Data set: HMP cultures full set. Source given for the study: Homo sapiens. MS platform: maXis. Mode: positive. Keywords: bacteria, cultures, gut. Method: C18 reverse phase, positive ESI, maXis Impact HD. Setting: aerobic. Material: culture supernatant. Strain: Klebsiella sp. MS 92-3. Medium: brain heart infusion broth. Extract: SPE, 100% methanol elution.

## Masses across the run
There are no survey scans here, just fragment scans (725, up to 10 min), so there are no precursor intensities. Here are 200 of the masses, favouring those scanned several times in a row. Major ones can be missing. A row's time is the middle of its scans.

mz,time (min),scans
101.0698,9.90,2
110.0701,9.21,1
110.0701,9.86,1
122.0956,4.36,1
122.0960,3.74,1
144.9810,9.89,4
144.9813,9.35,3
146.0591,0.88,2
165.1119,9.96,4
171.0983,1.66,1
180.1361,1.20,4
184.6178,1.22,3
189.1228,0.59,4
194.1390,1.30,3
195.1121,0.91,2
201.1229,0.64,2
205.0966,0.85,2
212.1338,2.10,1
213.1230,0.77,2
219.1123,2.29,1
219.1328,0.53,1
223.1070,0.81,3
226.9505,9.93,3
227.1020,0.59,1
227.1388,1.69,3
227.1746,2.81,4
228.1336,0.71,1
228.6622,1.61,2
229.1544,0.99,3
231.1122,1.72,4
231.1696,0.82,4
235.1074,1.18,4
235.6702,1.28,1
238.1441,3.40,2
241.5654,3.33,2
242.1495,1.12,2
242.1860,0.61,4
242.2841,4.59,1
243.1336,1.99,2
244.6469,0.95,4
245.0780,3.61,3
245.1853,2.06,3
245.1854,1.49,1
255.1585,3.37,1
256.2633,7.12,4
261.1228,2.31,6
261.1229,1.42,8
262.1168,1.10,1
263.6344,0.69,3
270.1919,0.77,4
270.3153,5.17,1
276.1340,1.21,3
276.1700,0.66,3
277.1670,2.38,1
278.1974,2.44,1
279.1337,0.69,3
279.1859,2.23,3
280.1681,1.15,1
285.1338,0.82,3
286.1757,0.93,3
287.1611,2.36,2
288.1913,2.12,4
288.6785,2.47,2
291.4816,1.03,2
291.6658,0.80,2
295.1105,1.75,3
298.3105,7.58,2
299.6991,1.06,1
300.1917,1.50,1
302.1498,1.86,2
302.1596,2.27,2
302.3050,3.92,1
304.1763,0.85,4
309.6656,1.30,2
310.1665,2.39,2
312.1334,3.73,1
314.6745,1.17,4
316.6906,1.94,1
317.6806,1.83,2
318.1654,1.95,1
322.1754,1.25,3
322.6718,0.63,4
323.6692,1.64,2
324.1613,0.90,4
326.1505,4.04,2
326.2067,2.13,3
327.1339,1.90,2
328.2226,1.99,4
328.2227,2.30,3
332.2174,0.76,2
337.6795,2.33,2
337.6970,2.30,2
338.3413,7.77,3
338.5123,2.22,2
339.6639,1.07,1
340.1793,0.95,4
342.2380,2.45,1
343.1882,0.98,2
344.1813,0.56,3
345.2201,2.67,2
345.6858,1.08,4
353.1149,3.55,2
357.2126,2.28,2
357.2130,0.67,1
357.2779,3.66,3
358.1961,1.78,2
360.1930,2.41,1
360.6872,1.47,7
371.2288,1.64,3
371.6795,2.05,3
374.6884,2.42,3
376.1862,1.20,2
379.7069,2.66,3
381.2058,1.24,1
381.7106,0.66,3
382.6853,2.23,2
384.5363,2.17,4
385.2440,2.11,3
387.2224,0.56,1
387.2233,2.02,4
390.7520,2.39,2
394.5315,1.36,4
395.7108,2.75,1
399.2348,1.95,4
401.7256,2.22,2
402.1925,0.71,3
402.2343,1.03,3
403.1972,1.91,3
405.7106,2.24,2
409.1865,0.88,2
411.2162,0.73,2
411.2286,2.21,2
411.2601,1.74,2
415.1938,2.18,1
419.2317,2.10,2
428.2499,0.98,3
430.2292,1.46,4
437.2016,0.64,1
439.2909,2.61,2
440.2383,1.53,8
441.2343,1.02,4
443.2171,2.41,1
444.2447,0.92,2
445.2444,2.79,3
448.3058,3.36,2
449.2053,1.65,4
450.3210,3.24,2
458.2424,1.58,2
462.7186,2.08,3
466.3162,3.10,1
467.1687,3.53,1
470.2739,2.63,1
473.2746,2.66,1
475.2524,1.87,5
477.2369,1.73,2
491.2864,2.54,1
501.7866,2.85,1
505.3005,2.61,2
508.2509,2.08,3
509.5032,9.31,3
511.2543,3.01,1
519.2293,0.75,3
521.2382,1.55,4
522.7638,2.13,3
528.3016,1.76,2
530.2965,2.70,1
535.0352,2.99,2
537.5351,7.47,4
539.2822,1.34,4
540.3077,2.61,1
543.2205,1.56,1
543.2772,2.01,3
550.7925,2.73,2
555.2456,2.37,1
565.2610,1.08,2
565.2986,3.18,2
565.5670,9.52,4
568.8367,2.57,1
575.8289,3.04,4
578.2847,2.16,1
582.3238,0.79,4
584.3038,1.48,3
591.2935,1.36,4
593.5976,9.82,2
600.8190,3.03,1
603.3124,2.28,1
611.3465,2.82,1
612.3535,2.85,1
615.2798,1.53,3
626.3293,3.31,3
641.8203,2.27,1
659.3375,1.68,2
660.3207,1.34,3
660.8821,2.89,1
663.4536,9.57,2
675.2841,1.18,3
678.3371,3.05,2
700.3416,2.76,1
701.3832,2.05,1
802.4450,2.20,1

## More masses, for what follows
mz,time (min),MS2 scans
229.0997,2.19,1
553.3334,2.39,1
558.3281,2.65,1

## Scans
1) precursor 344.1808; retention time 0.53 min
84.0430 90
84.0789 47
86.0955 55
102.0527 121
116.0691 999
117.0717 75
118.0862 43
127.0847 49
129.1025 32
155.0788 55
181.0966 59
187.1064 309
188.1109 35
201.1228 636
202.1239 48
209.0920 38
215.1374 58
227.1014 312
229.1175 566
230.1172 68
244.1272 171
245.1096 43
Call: [M+H]+ of C15H25N3O6; a weak lead is Val-Glu-Pro, CC(C)C(N)C(=O)NC(CCC(=O)O)C(=O)N1CCCC1C(=O)O or something close to it. (p = 0.62). Likely class: Carboxylic acids and derivatives.
Peak assignments:
- 84.0430: C4H6NO+
- 84.0789: C5H10N+
- 86.0955: C5H12N+
- 116.0691: C5H10NO2+
- 118.0862: C5H12NO2+
- 127.0847: C6H11N2O+
- 181.0966: C9H13N2O2+
- 187.1064: C8H15N2O3+
- 201.1228: C9H17N2O3+
- 215.1374: C10H19N2O3+
- 227.1014: C10H15N2O4+
- 229.1175: C10H17N2O4+
- 230.1172: C14H16NO2+
- 244.1272: C10H18N3O4+
- 245.1096: C10H17N2O5+ (C5H9NO lost)

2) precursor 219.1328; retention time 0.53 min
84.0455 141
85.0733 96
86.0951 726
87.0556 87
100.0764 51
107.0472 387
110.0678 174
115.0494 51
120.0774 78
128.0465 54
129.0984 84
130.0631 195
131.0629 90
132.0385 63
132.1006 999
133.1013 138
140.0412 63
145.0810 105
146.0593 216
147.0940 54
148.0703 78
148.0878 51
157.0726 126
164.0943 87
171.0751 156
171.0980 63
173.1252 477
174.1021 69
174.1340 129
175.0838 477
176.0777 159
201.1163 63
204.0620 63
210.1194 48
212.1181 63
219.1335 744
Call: [M+H]+ of C9H18N2O4; a weak lead is Serylleucine, CC(C)CC(NC(=O)C(N)CO)C(=O)O or something close to it. (p = 0.55).
Peak assignments:
- 86.0951: C5H12N+
- 87.0556: C3H7N2O+
- 107.0472: C7H7O+
- 115.0494: C4H7N2O2+
- 130.0631: C9H8N+
- 132.1006: C6H14NO2+ (C3H5NO2 lost)
- 171.0751: C7H11N2O3+
- 219.1335: precursor

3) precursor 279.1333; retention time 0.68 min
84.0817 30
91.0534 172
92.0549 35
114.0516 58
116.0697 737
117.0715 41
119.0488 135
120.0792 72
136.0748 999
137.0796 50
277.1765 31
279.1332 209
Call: C14H18N2O4, [M+H]+: tyrosyl-proline or an isomer (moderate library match). c1cc(CC(N)C(=O)N2CCCC2C(=O)O)ccc1O.
Peak assignments:
- 91.0534: C7H7+
- 116.0697: C5H10NO2+
- 119.0488: C8H7O+
- 120.0792: C8H10N+
- 136.0748: C8H10NO+
- 279.1332: precursor

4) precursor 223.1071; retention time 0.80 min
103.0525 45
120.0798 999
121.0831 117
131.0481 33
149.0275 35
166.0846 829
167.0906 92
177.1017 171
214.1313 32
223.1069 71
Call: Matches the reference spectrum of Glycyl-L-phenylalanine. Formula C11H14N2O3, ion [M+H]+, structure O=C(CN)NC(Cc1ccccc1)C(=O)O.
Peak assignments:
- 103.0525: C8H7+
- 120.0798: C8H10N+ phenylalanine immonium
- 131.0481: C9H7O+ (C2H8N2O2 lost)
- 166.0846: C9H12NO2+ (C2H3NO lost)
- 177.1017: C10H13N2O+ (CH2O2 lost)
- 223.1069: precursor

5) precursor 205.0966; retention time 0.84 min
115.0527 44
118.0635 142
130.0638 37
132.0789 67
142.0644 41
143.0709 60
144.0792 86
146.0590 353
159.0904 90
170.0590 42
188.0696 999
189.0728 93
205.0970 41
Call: C11H12N2O2, seen as [M+H]+. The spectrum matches Tryptophan, NC(Cc1c[nH]c2ccccc12)C(=O)O (MSI level 2). The spectrum does not separate it from O=C(O)CNCc1c[nH]c2ccccc12.
Peak assignments:
- 115.0527: C9H7+ (C2H6N2O2 lost)
- 118.0635: C8H8N+ (C3H5NO2 lost)
- 130.0638: C9H8N+ (C2H5NO2 lost)
- 132.0789: C9H10N+ (C2H3NO2 lost)
- 142.0644: C10H8N+ (CH5NO2 lost)
- 144.0792: C10H10N+ (CH3NO2 lost)
- 146.0590: C9H8NO+ (C2H5NO lost)
- 159.0904: C10H11N2+ (CH2O2 lost)
- 170.0590: C11H8NO+ (H2O + NH3 lost)
- 188.0696: C11H10NO2+ (NH3 lost)
- 205.0970: precursor

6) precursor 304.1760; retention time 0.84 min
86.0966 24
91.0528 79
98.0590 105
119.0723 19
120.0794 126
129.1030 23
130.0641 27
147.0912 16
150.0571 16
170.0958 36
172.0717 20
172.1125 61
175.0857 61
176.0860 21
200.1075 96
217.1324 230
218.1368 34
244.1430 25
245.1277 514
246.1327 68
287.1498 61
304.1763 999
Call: Likely N=C(N)NCCCC1NC(=O)C(Cc2ccccc2)NC1=O or a close isomer (C15H21N5O2, [M+H]+). (p = 0.73). Likely class: Carboxylic acids and derivatives.
Peak assignments:
- 86.0966: C5H12N+
- 91.0528: C7H7+
- 98.0590: C5H8NO+
- 120.0794: C8H10N+
- 130.0641: C9H8N+
- 170.0958: C12H12N+
- 175.0857: C10H11N2O+
- 217.1324: C13H17N2O+ (C2H5N3O lost)
- 244.1430: C14H18N3O+ (CH4N2O lost)
- 245.1277: C14H17N2O2+ (CH5N3 lost)
- 287.1498: C15H19N4O2+ (NH3 lost)
- 304.1763: precursor

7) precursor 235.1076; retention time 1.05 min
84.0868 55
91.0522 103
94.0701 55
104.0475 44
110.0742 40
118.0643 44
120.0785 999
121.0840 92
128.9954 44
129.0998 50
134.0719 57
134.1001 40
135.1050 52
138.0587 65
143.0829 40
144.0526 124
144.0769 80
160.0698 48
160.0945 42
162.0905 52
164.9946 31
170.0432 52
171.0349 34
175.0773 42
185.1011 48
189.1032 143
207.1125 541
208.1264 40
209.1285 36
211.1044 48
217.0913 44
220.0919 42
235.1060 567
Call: [M+H]+ of C12H14N2O3; a weak lead is CYCLO(-PHE-SER), O=C1NC(Cc2ccccc2)C(=O)NC1CO or something close to it. (p = 0.70). Likely class: Carboxylic acids and derivatives.
Peak assignments:
- 91.0522: C7H7+
- 104.0475: C7H6N+
- 118.0643: C8H8N+
- 120.0785: C8H10N+
- 162.0905: C10H12NO+ (C2H3NO2 lost)
- 207.1125: C11H15N2O2+ (CO lost)
- 235.1060: precursor

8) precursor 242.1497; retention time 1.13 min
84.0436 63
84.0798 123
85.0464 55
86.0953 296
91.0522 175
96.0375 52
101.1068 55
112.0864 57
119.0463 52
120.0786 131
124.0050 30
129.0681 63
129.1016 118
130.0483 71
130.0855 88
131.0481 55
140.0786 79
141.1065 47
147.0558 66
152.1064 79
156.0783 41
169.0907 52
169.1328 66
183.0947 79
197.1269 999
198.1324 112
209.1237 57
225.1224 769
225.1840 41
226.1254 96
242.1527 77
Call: [M+H]+ of C11H19N3O3; a weak lead is CC(C)CC1NC(=O)C(CCC(N)=O)NC1=O or something close to it. (p = 0.65). Likely class: Carboxylic acids and derivatives.
Peak assignments:
- 84.0436: C4H6NO+
- 84.0798: C5H10N+
- 86.0953: C5H12N+
- 91.0522: C7H7+
- 101.1068: C5H13N2+
- 112.0864: C5H10N3+
- 120.0786: C8H10N+
- 129.0681: C10H9+
- 129.1016: C6H13N2O+
- 130.0483: C5H8NO3+
- 130.0855: C6H12NO2+
- 131.0481: C9H7O+
- 152.1064: C9H14NO+ (C2H6N2O2 lost)
- 169.1328: C9H17N2O+ (C2H3NO2 lost)
- 197.1269: C10H17N2O2+ (CH3NO lost)
- 225.1224: C11H17N2O3+ (NH3 lost)

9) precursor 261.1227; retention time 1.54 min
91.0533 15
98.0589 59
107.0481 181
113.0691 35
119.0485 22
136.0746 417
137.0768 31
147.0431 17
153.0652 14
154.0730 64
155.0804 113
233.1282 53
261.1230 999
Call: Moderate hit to cyclo(tyrosyl-prolyl), O=C1C(Cc2ccc(O)cc2)N=C(O)C2CCCN12; C14H16N2O3 as [M+H]+. The formula is firmer than the structure.
Peak assignments:
- 91.0533: C7H7+
- 98.0589: C5H8NO+
- 107.0481: C7H7O+
- 113.0691: C5H9N2O+
- 119.0485: C8H7O+
- 136.0746: C8H10NO+
- 147.0431: C9H7O2+
- 153.0652: C7H9N2O2+
- 154.0730: C7H10N2O2+•
- 155.0804: C7H11N2O2+
- 233.1282: C13H17N2O2+ (CO lost)
- 261.1230: precursor

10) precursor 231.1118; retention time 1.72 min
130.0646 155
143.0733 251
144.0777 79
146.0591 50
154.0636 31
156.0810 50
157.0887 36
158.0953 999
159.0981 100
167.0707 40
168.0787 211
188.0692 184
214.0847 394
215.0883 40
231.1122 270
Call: Tetrahydroharman-3-carboxylic acid, C13H14N2O2, [M+H]+, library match (level 2). SMILES C1(C(=O)O)Cc2c([nH]c3ccccc23)C(C)N1.
Peak assignments:
- 130.0646: C9H8N+ indolylmethyl (quinolinium)
- 146.0591: C9H8NO+ (C4H7NO lost)
- 154.0636: C11H8N+ (C2H7NO2 lost)
- 158.0953: C11H12N+ (C2H3NO2 lost)
- 168.0787: C12H10N+ (CH5NO2 lost)
- 188.0692: C11H10NO2+ (C2H5N lost)
- 214.0847: C13H12NO2+ (NH3 lost)
- 231.1122: precursor

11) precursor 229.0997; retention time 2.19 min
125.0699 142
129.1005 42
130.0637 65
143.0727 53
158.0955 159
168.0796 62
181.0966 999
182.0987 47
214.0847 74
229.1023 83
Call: [M+H]+ of C10H16N2O2S; a weak lead is cyclo(methionylpropyl), CSCCC1NC(=O)C2CCCN2C1=O or something close to it. (p = 0.62).
Peak assignments:
- 125.0699: C6H9N2O+
- 129.1005: C6H13N2O+ (C4H4OS lost)
- 130.0637: C9H8N+
- 181.0966: C9H13N2O2+ (CH4S lost)

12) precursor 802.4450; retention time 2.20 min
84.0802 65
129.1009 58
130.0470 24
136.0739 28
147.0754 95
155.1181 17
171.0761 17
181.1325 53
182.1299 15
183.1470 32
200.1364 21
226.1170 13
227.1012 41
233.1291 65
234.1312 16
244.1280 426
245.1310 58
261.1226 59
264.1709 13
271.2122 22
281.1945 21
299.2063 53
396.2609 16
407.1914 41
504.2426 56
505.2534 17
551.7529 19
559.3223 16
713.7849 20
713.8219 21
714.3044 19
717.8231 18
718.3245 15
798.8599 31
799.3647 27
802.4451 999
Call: [M+H]+ of C38H59N9O10; a weak lead is CC(NC(=O)C(N)CCCCN)C(=O)NC(C(=O)N1CCCC1C(=O)NC(Cc1ccc(O)cc1)C(=O)N1CCCC1C(=O)NC(CCC(N)=O)C(=O)O)C(C)C or something close to it. (p = 0.55). Likely class: Carboxylic acids and derivatives.
Peak assignments:
- 84.0802: C5H10N+
- 129.1009: C6H13N2O+
- 136.0739: C8H10NO+
- 147.0754: C5H11N2O3+
- 171.0761: C7H11N2O3+
- 181.1325: C10H17N2O+
- 183.1470: C10H19N2O+
- 233.1291: C18H17+
- 299.2063: C14H27N4O3+
- 802.4451: precursor

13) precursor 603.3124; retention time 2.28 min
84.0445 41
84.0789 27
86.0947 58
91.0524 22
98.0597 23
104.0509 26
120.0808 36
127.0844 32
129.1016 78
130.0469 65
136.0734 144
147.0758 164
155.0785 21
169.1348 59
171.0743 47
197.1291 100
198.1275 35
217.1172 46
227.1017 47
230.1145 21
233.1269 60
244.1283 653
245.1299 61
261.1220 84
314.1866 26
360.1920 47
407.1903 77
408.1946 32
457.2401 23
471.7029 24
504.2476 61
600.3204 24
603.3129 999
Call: Likely CC(C)C(N)C(=O)N1CCCC1C(=O)NC(Cc1ccc(O)cc1)C(=O)N1CCCC1C(=O)NC(CCC(N)=O)C(=O)O or a close isomer (C29H42N6O8, [M+H]+). (p = 0.75). Likely class: Polypeptides.
Peak assignments:
- 84.0445: C4H6NO+
- 84.0789: C5H10N+
- 86.0947: C5H12N+
- 120.0808: C8H10N+
- 129.1016: C6H13N2O+
- 147.0758: C5H11N2O3+
- 171.0743: C7H11N2O3+
- 198.1275: C14H16N+
- 233.1269: C13H17N2O2+
- 261.1220: C14H17N2O3+
- 360.1920: C24H26NO2+
- 603.3129: precursor

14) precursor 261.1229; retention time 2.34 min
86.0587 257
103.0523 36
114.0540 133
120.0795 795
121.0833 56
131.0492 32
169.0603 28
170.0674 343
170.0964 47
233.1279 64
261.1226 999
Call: Tentative: cyclo(Phe-4-Hyp) (C14H16N2O3, [M+H]+), c1ccccc1CC1NC(=O)C2CC(O)CN2C1=O, or a close isomer. Class: Organic acids and derivatives > Carboxylic acids and derivatives.
Peak assignments:
- 103.0523: C8H7+
- 114.0540: C5H8NO2+
- 120.0795: C8H10N+
- 131.0492: C9H7O+
- 170.0674: C7H10N2O3+•
- 233.1279: C13H17N2O2+ (CO lost)
- 261.1226: precursor

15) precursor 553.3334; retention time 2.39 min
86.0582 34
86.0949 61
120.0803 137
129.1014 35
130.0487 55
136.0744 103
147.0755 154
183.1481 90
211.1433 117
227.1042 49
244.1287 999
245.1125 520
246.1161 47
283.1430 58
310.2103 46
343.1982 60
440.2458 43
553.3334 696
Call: [M+H]+ of C26H44N6O7; a weak lead is CC(C)CC(N)C(=O)N1CCCC1C(=O)NC(C(=O)N1CCCC1C(=O)NC(CCC(N)=O)C(=O)O)C(C)C or something close to it. (p = 0.58).
Peak assignments:
- 86.0949: C5H12N+
- 120.0803: C8H10N+
- 130.0487: C5H8NO3+
- 136.0744: C8H10NO+
- 147.0755: C5H11N2O3+
- 183.1481: C10H19N2O+
- 211.1433: C11H19N2O2+
- 227.1042: C15H15O2+
- 283.1430: C17H19N2O2+
- 310.2103: C16H28N3O3+
- 343.1982: C20H27N2O3+
- 440.2458: C20H34N5O6+
- 553.3334: precursor

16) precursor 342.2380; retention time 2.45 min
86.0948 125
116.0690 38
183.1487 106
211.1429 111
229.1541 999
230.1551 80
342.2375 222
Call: Tentative: diprotin A (C17H31N3O4, [M+H]+), CCC(C)C(N)C(=O)N1CCCC1C(=O)NC(C(=O)O)C(C)CC, or a close isomer.
Peak assignments:
- 86.0948: C5H12N+
- 183.1487: C10H19N2O+
- 211.1429: C11H19N2O2+
- 229.1541: C11H21N2O3+
- 342.2375: precursor

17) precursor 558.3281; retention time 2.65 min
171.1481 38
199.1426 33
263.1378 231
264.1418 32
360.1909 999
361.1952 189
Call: Likely CC(C)C(N)C(=O)NC(C(=O)N1CCCC1C(=O)N1CCCC1C(=O)NC(Cc1ccccc1)C(=O)O)C(C)C or a close isomer (C29H43N5O6, [M+H]+). (p = 0.78). Likely class: Polypeptides.
Peak assignments:
- 263.1378: C14H19N2O3+
- 360.1909: C19H26N3O4+

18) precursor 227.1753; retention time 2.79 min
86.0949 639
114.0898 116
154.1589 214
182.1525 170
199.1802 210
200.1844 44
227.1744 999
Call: [M+H]+ of C12H22N2O2; a weak lead is Cyclo(L-leucyl-leucyl), CC(C)CC1NC(=O)C(CC(C)C)NC1=O or something close to it. (p = 0.51). Likely class: Carboxylic acids and derivatives.
Peak assignments:
- 86.0949: C5H12N+
- 114.0898: C6H12NO+
- 154.1589: C10H20N+ (C2H3NO2 lost)
- 182.1525: C11H20NO+ (CH3NO lost)
- 199.1802: C11H23N2O+ (CO lost)
- 227.1744: precursor

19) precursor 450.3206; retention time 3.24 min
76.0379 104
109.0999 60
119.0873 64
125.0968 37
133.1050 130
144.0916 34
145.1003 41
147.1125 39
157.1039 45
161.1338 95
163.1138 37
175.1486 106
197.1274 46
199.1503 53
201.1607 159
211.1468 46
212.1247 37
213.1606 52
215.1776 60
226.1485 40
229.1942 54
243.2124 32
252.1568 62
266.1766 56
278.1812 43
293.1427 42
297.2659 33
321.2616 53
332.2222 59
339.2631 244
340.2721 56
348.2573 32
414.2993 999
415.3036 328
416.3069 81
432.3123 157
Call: C26H43NO5, [M+H]+: Glycoursodeoxycholic acid or an isomer (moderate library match). CC(CCC(=O)NCC(=O)O)C1CCC2C3C(O)CC4CC(O)CCC4(C)C3CCC12C The spectrum does not separate it from glycodeoxycholic acid (CC(CCC(=O)NCC(=O)O)C1CCC2C3CCC4CC(O)CCC4(C)C3CC(O)C12C).
Peak assignments:
- 201.1607: C15H21+
- 211.1468: C16H19+
- 212.1247: C11H18NO3+
- 213.1606: C16H21+
- 215.1776: C16H23+
- 229.1942: C17H25+
- 252.1568: C14H22NO3+
- 321.2616: C17H37O5+
- 339.2631: C24H35O+
- 414.2993: C26H40NO3+ (2 H2O lost)

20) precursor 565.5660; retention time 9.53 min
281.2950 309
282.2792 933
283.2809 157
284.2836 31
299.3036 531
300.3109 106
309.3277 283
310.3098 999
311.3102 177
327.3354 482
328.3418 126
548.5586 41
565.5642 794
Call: Likely N-[2-(hexadecanoylamino)ethyl]octadecanamide, CCCCCCCCCCCCCCCCCC(=O)NCCNC(=O)CCCCCCCCCCCCCCC or a close isomer (C36H72N2O2, [M+H]+). (p = 0.74). Likely class: Fatty Acyls. A better scan would help confirm this.
Peak assignments:
- 299.3036: C18H39N2O+
- 310.3098: C20H40NO+
- 327.3354: C20H43N2O+
- 565.5642: precursor

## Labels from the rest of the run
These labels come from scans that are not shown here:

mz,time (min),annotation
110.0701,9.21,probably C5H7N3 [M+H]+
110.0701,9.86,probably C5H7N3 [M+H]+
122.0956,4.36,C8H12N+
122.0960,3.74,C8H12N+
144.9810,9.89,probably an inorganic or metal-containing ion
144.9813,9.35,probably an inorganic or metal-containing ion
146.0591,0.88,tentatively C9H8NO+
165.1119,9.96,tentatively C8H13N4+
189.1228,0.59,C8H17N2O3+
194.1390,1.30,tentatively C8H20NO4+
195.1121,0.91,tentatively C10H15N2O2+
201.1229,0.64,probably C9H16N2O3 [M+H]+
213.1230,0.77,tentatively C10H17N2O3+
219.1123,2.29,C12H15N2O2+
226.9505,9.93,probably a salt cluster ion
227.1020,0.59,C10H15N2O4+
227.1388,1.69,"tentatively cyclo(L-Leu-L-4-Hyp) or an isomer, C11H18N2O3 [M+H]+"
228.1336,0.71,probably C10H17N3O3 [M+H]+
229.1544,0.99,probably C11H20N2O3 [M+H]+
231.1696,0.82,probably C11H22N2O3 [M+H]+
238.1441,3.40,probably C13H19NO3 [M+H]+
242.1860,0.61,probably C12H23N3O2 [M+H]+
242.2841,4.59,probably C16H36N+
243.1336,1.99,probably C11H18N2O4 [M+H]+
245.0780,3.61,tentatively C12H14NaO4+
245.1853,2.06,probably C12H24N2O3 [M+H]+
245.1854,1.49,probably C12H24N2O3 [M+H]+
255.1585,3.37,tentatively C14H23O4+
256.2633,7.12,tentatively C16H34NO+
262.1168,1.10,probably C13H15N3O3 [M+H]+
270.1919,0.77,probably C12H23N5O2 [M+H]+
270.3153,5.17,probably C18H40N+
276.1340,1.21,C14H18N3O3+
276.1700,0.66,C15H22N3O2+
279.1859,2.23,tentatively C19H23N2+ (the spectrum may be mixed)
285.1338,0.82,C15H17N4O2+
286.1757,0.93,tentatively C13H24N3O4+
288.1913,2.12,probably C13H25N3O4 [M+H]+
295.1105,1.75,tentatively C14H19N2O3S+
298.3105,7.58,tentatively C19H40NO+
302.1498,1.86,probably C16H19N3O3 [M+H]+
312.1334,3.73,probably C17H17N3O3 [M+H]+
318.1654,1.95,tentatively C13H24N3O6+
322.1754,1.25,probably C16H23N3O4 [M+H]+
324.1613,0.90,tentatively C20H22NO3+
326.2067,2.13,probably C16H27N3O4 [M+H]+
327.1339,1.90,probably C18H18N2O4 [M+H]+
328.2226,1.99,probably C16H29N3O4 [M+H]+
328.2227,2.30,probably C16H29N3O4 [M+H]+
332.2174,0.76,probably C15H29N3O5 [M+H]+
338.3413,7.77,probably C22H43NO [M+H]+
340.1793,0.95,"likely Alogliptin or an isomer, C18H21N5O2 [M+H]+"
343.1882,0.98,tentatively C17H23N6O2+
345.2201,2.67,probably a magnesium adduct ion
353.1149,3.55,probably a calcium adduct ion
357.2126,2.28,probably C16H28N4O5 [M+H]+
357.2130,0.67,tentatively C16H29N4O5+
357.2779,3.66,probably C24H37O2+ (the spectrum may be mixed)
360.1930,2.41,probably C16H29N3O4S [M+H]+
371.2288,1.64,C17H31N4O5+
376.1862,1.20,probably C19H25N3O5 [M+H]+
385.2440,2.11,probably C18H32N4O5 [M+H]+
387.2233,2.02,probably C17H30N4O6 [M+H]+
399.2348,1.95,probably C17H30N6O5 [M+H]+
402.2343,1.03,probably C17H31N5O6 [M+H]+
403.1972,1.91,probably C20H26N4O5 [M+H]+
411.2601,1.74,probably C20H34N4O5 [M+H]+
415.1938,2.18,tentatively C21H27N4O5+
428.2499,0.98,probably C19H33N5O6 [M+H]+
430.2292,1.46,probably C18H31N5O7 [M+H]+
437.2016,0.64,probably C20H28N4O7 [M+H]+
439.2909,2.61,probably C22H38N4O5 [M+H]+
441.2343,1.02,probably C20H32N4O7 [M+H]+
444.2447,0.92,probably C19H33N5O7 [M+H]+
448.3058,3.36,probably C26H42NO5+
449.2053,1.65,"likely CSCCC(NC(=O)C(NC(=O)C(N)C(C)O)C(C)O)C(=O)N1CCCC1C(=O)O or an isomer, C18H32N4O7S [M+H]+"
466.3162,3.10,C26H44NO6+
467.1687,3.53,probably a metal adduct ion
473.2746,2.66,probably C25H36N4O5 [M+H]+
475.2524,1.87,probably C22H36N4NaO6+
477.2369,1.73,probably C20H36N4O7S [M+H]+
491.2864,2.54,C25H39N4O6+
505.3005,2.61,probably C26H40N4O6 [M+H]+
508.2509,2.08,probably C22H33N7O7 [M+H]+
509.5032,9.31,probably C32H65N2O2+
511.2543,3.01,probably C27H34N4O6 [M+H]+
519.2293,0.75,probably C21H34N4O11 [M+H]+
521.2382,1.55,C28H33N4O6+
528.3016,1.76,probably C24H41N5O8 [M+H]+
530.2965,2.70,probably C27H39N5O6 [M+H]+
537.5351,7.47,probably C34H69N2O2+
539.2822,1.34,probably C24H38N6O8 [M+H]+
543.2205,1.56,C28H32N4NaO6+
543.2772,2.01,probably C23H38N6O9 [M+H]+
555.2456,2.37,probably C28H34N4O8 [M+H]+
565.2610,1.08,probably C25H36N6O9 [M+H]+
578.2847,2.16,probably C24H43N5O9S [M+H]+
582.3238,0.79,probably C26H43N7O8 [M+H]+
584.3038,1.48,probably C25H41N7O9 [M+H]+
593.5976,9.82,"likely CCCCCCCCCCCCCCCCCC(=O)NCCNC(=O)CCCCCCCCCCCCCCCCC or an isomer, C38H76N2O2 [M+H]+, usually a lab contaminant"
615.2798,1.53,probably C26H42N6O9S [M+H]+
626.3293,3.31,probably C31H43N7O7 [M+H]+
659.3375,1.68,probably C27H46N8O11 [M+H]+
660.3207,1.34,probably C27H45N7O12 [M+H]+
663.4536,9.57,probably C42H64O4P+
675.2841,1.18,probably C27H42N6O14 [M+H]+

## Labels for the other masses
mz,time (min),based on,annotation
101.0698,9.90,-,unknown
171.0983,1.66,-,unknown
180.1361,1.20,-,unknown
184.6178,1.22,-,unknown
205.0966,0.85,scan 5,"putatively Tryptophan or an isomer, C11H12N2O2 [M+H]+"
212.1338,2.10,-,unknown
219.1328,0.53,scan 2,"tentatively Serylleucine or an isomer, C9H18N2O4 [M+H]+"
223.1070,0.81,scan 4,"putatively Glycyl-L-phenylalanine, C11H14N2O3 [M+H]+"
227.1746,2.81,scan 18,"tentatively Cyclo(L-leucyl-leucyl) or an isomer, C12H22N2O2 [M+H]+"
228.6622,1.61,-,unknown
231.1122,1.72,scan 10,"putatively Tetrahydroharman-3-carboxylic acid, C13H14N2O2 [M+H]+"
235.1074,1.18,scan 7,"tentatively CYCLO(-PHE-SER) or an isomer, C12H14N2O3 [M+H]+"
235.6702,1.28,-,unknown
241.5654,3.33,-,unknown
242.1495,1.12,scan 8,"tentatively CC(C)CC1NC(=O)C(CCC(N)=O)NC1=O or an isomer, C11H19N3O3 [M+H]+"
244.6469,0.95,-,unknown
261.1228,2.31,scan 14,"tentatively cyclo(Phe-4-Hyp) or an isomer, C14H16N2O3 [M+H]+"
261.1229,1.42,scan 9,"tentatively cyclo(tyrosyl-prolyl) or an isomer, C14H16N2O3 [M+H]+"
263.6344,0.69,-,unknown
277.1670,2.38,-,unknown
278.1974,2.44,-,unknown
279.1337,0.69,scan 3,"tentatively tyrosyl-proline or an isomer, C14H18N2O4 [M+H]+"
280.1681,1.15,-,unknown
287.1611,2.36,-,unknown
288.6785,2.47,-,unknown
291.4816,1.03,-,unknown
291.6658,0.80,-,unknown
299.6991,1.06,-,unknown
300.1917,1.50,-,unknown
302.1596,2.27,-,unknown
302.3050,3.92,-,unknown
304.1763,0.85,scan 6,"likely N=C(N)NCCCC1NC(=O)C(Cc2ccccc2)NC1=O or an isomer, C15H21N5O2 [M+H]+"
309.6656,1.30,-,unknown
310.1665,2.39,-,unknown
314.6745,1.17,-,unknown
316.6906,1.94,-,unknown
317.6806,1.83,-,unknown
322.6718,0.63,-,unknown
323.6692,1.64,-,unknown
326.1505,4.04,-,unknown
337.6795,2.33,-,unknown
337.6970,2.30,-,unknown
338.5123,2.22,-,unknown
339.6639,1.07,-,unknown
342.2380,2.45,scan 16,"tentatively diprotin A or an isomer, C17H31N3O4 [M+H]+"
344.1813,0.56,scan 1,"tentatively Val-Glu-Pro or an isomer, C15H25N3O6 [M+H]+"
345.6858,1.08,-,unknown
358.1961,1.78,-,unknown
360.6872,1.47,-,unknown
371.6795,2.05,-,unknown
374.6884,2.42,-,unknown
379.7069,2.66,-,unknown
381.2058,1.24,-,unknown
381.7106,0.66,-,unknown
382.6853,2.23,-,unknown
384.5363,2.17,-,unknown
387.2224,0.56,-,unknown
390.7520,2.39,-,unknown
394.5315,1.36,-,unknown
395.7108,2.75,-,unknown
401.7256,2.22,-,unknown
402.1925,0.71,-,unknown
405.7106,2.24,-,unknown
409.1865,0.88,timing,probably [2M+H]+ of the molecule that gives 205.0966 (putatively Tryptophan or an isomer)
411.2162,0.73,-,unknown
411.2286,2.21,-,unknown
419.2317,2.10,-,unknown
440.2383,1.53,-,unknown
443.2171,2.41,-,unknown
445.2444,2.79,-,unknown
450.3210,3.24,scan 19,"tentatively Glycoursodeoxycholic acid or an isomer, C26H43NO5 [M+H]+"
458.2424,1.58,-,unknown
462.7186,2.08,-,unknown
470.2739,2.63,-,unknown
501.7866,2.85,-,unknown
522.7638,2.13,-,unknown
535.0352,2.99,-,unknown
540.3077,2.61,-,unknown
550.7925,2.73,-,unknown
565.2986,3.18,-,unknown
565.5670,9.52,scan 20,"likely N-[2-(hexadecanoylamino)ethyl]octadecanamide or an isomer, C36H72N2O2 [M+H]+, usually a lab contaminant"
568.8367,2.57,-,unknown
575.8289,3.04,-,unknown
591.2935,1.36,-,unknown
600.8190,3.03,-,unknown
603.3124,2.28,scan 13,"likely CC(C)C(N)C(=O)N1CCCC1C(=O)NC(Cc1ccc(O)cc1)C(=O)N1CCCC1C(=O)NC(CCC(N)=O)C(=O)O or an isomer, C29H42N6O8 [M+H]+"
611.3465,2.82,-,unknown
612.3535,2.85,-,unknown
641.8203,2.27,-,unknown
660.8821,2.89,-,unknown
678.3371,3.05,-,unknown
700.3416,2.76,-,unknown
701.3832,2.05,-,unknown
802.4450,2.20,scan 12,"tentatively CC(NC(=O)C(N)CCCCN)C(=O)NC(C(=O)N1CCCC1C(=O)NC(Cc1ccc(O)cc1)C(=O)N1CCCC1C(=O)NC(CCC(N)=O)C(=O)O)C(C)C or an isomer, C38H59N9O10 [M+H]+"
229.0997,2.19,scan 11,"tentatively cyclo(methionylpropyl) or an isomer, C10H16N2O2S [M+H]+"
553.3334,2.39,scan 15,"tentatively CC(C)CC(N)C(=O)N1CCCC1C(=O)NC(C(=O)N1CCCC1C(=O)NC(CCC(N)=O)C(=O)O)C(C)C or an isomer, C26H44N6O7 [M+H]+"
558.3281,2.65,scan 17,"likely CC(C)C(N)C(=O)NC(C(=O)N1CCCC1C(=O)N1CCCC1C(=O)NC(Cc1ccccc1)C(=O)O)C(C)C or an isomer, C29H43N5O6 [M+H]+"

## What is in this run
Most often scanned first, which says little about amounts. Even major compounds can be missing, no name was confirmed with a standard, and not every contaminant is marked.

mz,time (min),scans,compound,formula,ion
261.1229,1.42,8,tentatively cyclo(tyrosyl-prolyl) or an isomer,C14H16N2O3,[M+H]+
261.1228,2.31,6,tentatively cyclo(Phe-4-Hyp) or an isomer,C14H16N2O3,[M+H]+
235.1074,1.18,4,tentatively CYCLO(-PHE-SER) or an isomer,C12H14N2O3,[M+H]+
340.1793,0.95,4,likely Alogliptin or an isomer,C18H21N5O2,[M+H]+
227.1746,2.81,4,tentatively Cyclo(L-leucyl-leucyl) or an isomer,C12H22N2O2,[M+H]+
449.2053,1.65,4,likely CSCCC(NC(=O)C(NC(=O)C(N)C(C)O)C(C)O)C(=O)N1CCCC1C(=O)O or an isomer,C18H32N4O7S,[M+H]+
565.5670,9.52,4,"likely N-[2-(hexadecanoylamino)ethyl]octadecanamide or an isomer, usually a lab contaminant",C36H72N2O2,[M+H]+
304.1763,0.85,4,likely N=C(N)NCCCC1NC(=O)C(Cc2ccccc2)NC1=O or an isomer,C15H21N5O2,[M+H]+
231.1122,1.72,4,putatively Tetrahydroharman-3-carboxylic acid,C13H14N2O2,[M+H]+
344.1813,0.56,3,tentatively Val-Glu-Pro or an isomer,C15H25N3O6,[M+H]+
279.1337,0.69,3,tentatively tyrosyl-proline or an isomer,C14H18N2O4,[M+H]+
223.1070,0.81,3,putatively Glycyl-L-phenylalanine,C11H14N2O3,[M+H]+
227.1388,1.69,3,tentatively cyclo(L-Leu-L-4-Hyp) or an isomer,C11H18N2O3,[M+H]+
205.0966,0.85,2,putatively Tryptophan or an isomer,C11H12N2O2,[M+H]+
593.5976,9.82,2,"likely CCCCCCCCCCCCCCCCCC(=O)NCCNC(=O)CCCCCCCCCCCCCCCCC or an isomer, usually a lab contaminant",C38H76N2O2,[M+H]+
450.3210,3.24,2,tentatively Glycoursodeoxycholic acid or an isomer,C26H43NO5,[M+H]+
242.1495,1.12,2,tentatively CC(C)CC1NC(=O)C(CCC(N)=O)NC1=O or an isomer,C11H19N3O3,[M+H]+
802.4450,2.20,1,tentatively CC(NC(=O)C(N)CCCCN)C(=O)NC(C(=O)N1CCCC1C(=O)NC(Cc1ccc(O)cc1)C(=O)N1CCCC1C(=O)NC(CCC(N)=O)C(=O)O)C(C)C or an isomer,C38H59N9O10,[M+H]+
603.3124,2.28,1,likely CC(C)C(N)C(=O)N1CCCC1C(=O)NC(Cc1ccc(O)cc1)C(=O)N1CCCC1C(=O)NC(CCC(N)=O)C(=O)O or an isomer,C29H42N6O8,[M+H]+
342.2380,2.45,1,tentatively diprotin A or an isomer,C17H31N3O4,[M+H]+
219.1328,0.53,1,tentatively Serylleucine or an isomer,C9H18N2O4,[M+H]+
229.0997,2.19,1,tentatively cyclo(methionylpropyl) or an isomer,C10H16N2O2S,[M+H]+
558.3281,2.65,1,likely CC(C)C(N)C(=O)NC(C(=O)N1CCCC1C(=O)N1CCCC1C(=O)NC(Cc1ccccc1)C(=O)O)C(C)C or an isomer,C29H43N5O6,[M+H]+
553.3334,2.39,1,tentatively CC(C)CC(N)C(=O)N1CCCC1C(=O)NC(C(=O)N1CCCC1C(=O)NC(CCC(N)=O)C(=O)O)C(C)C or an isomer,C26H44N6O7,[M+H]+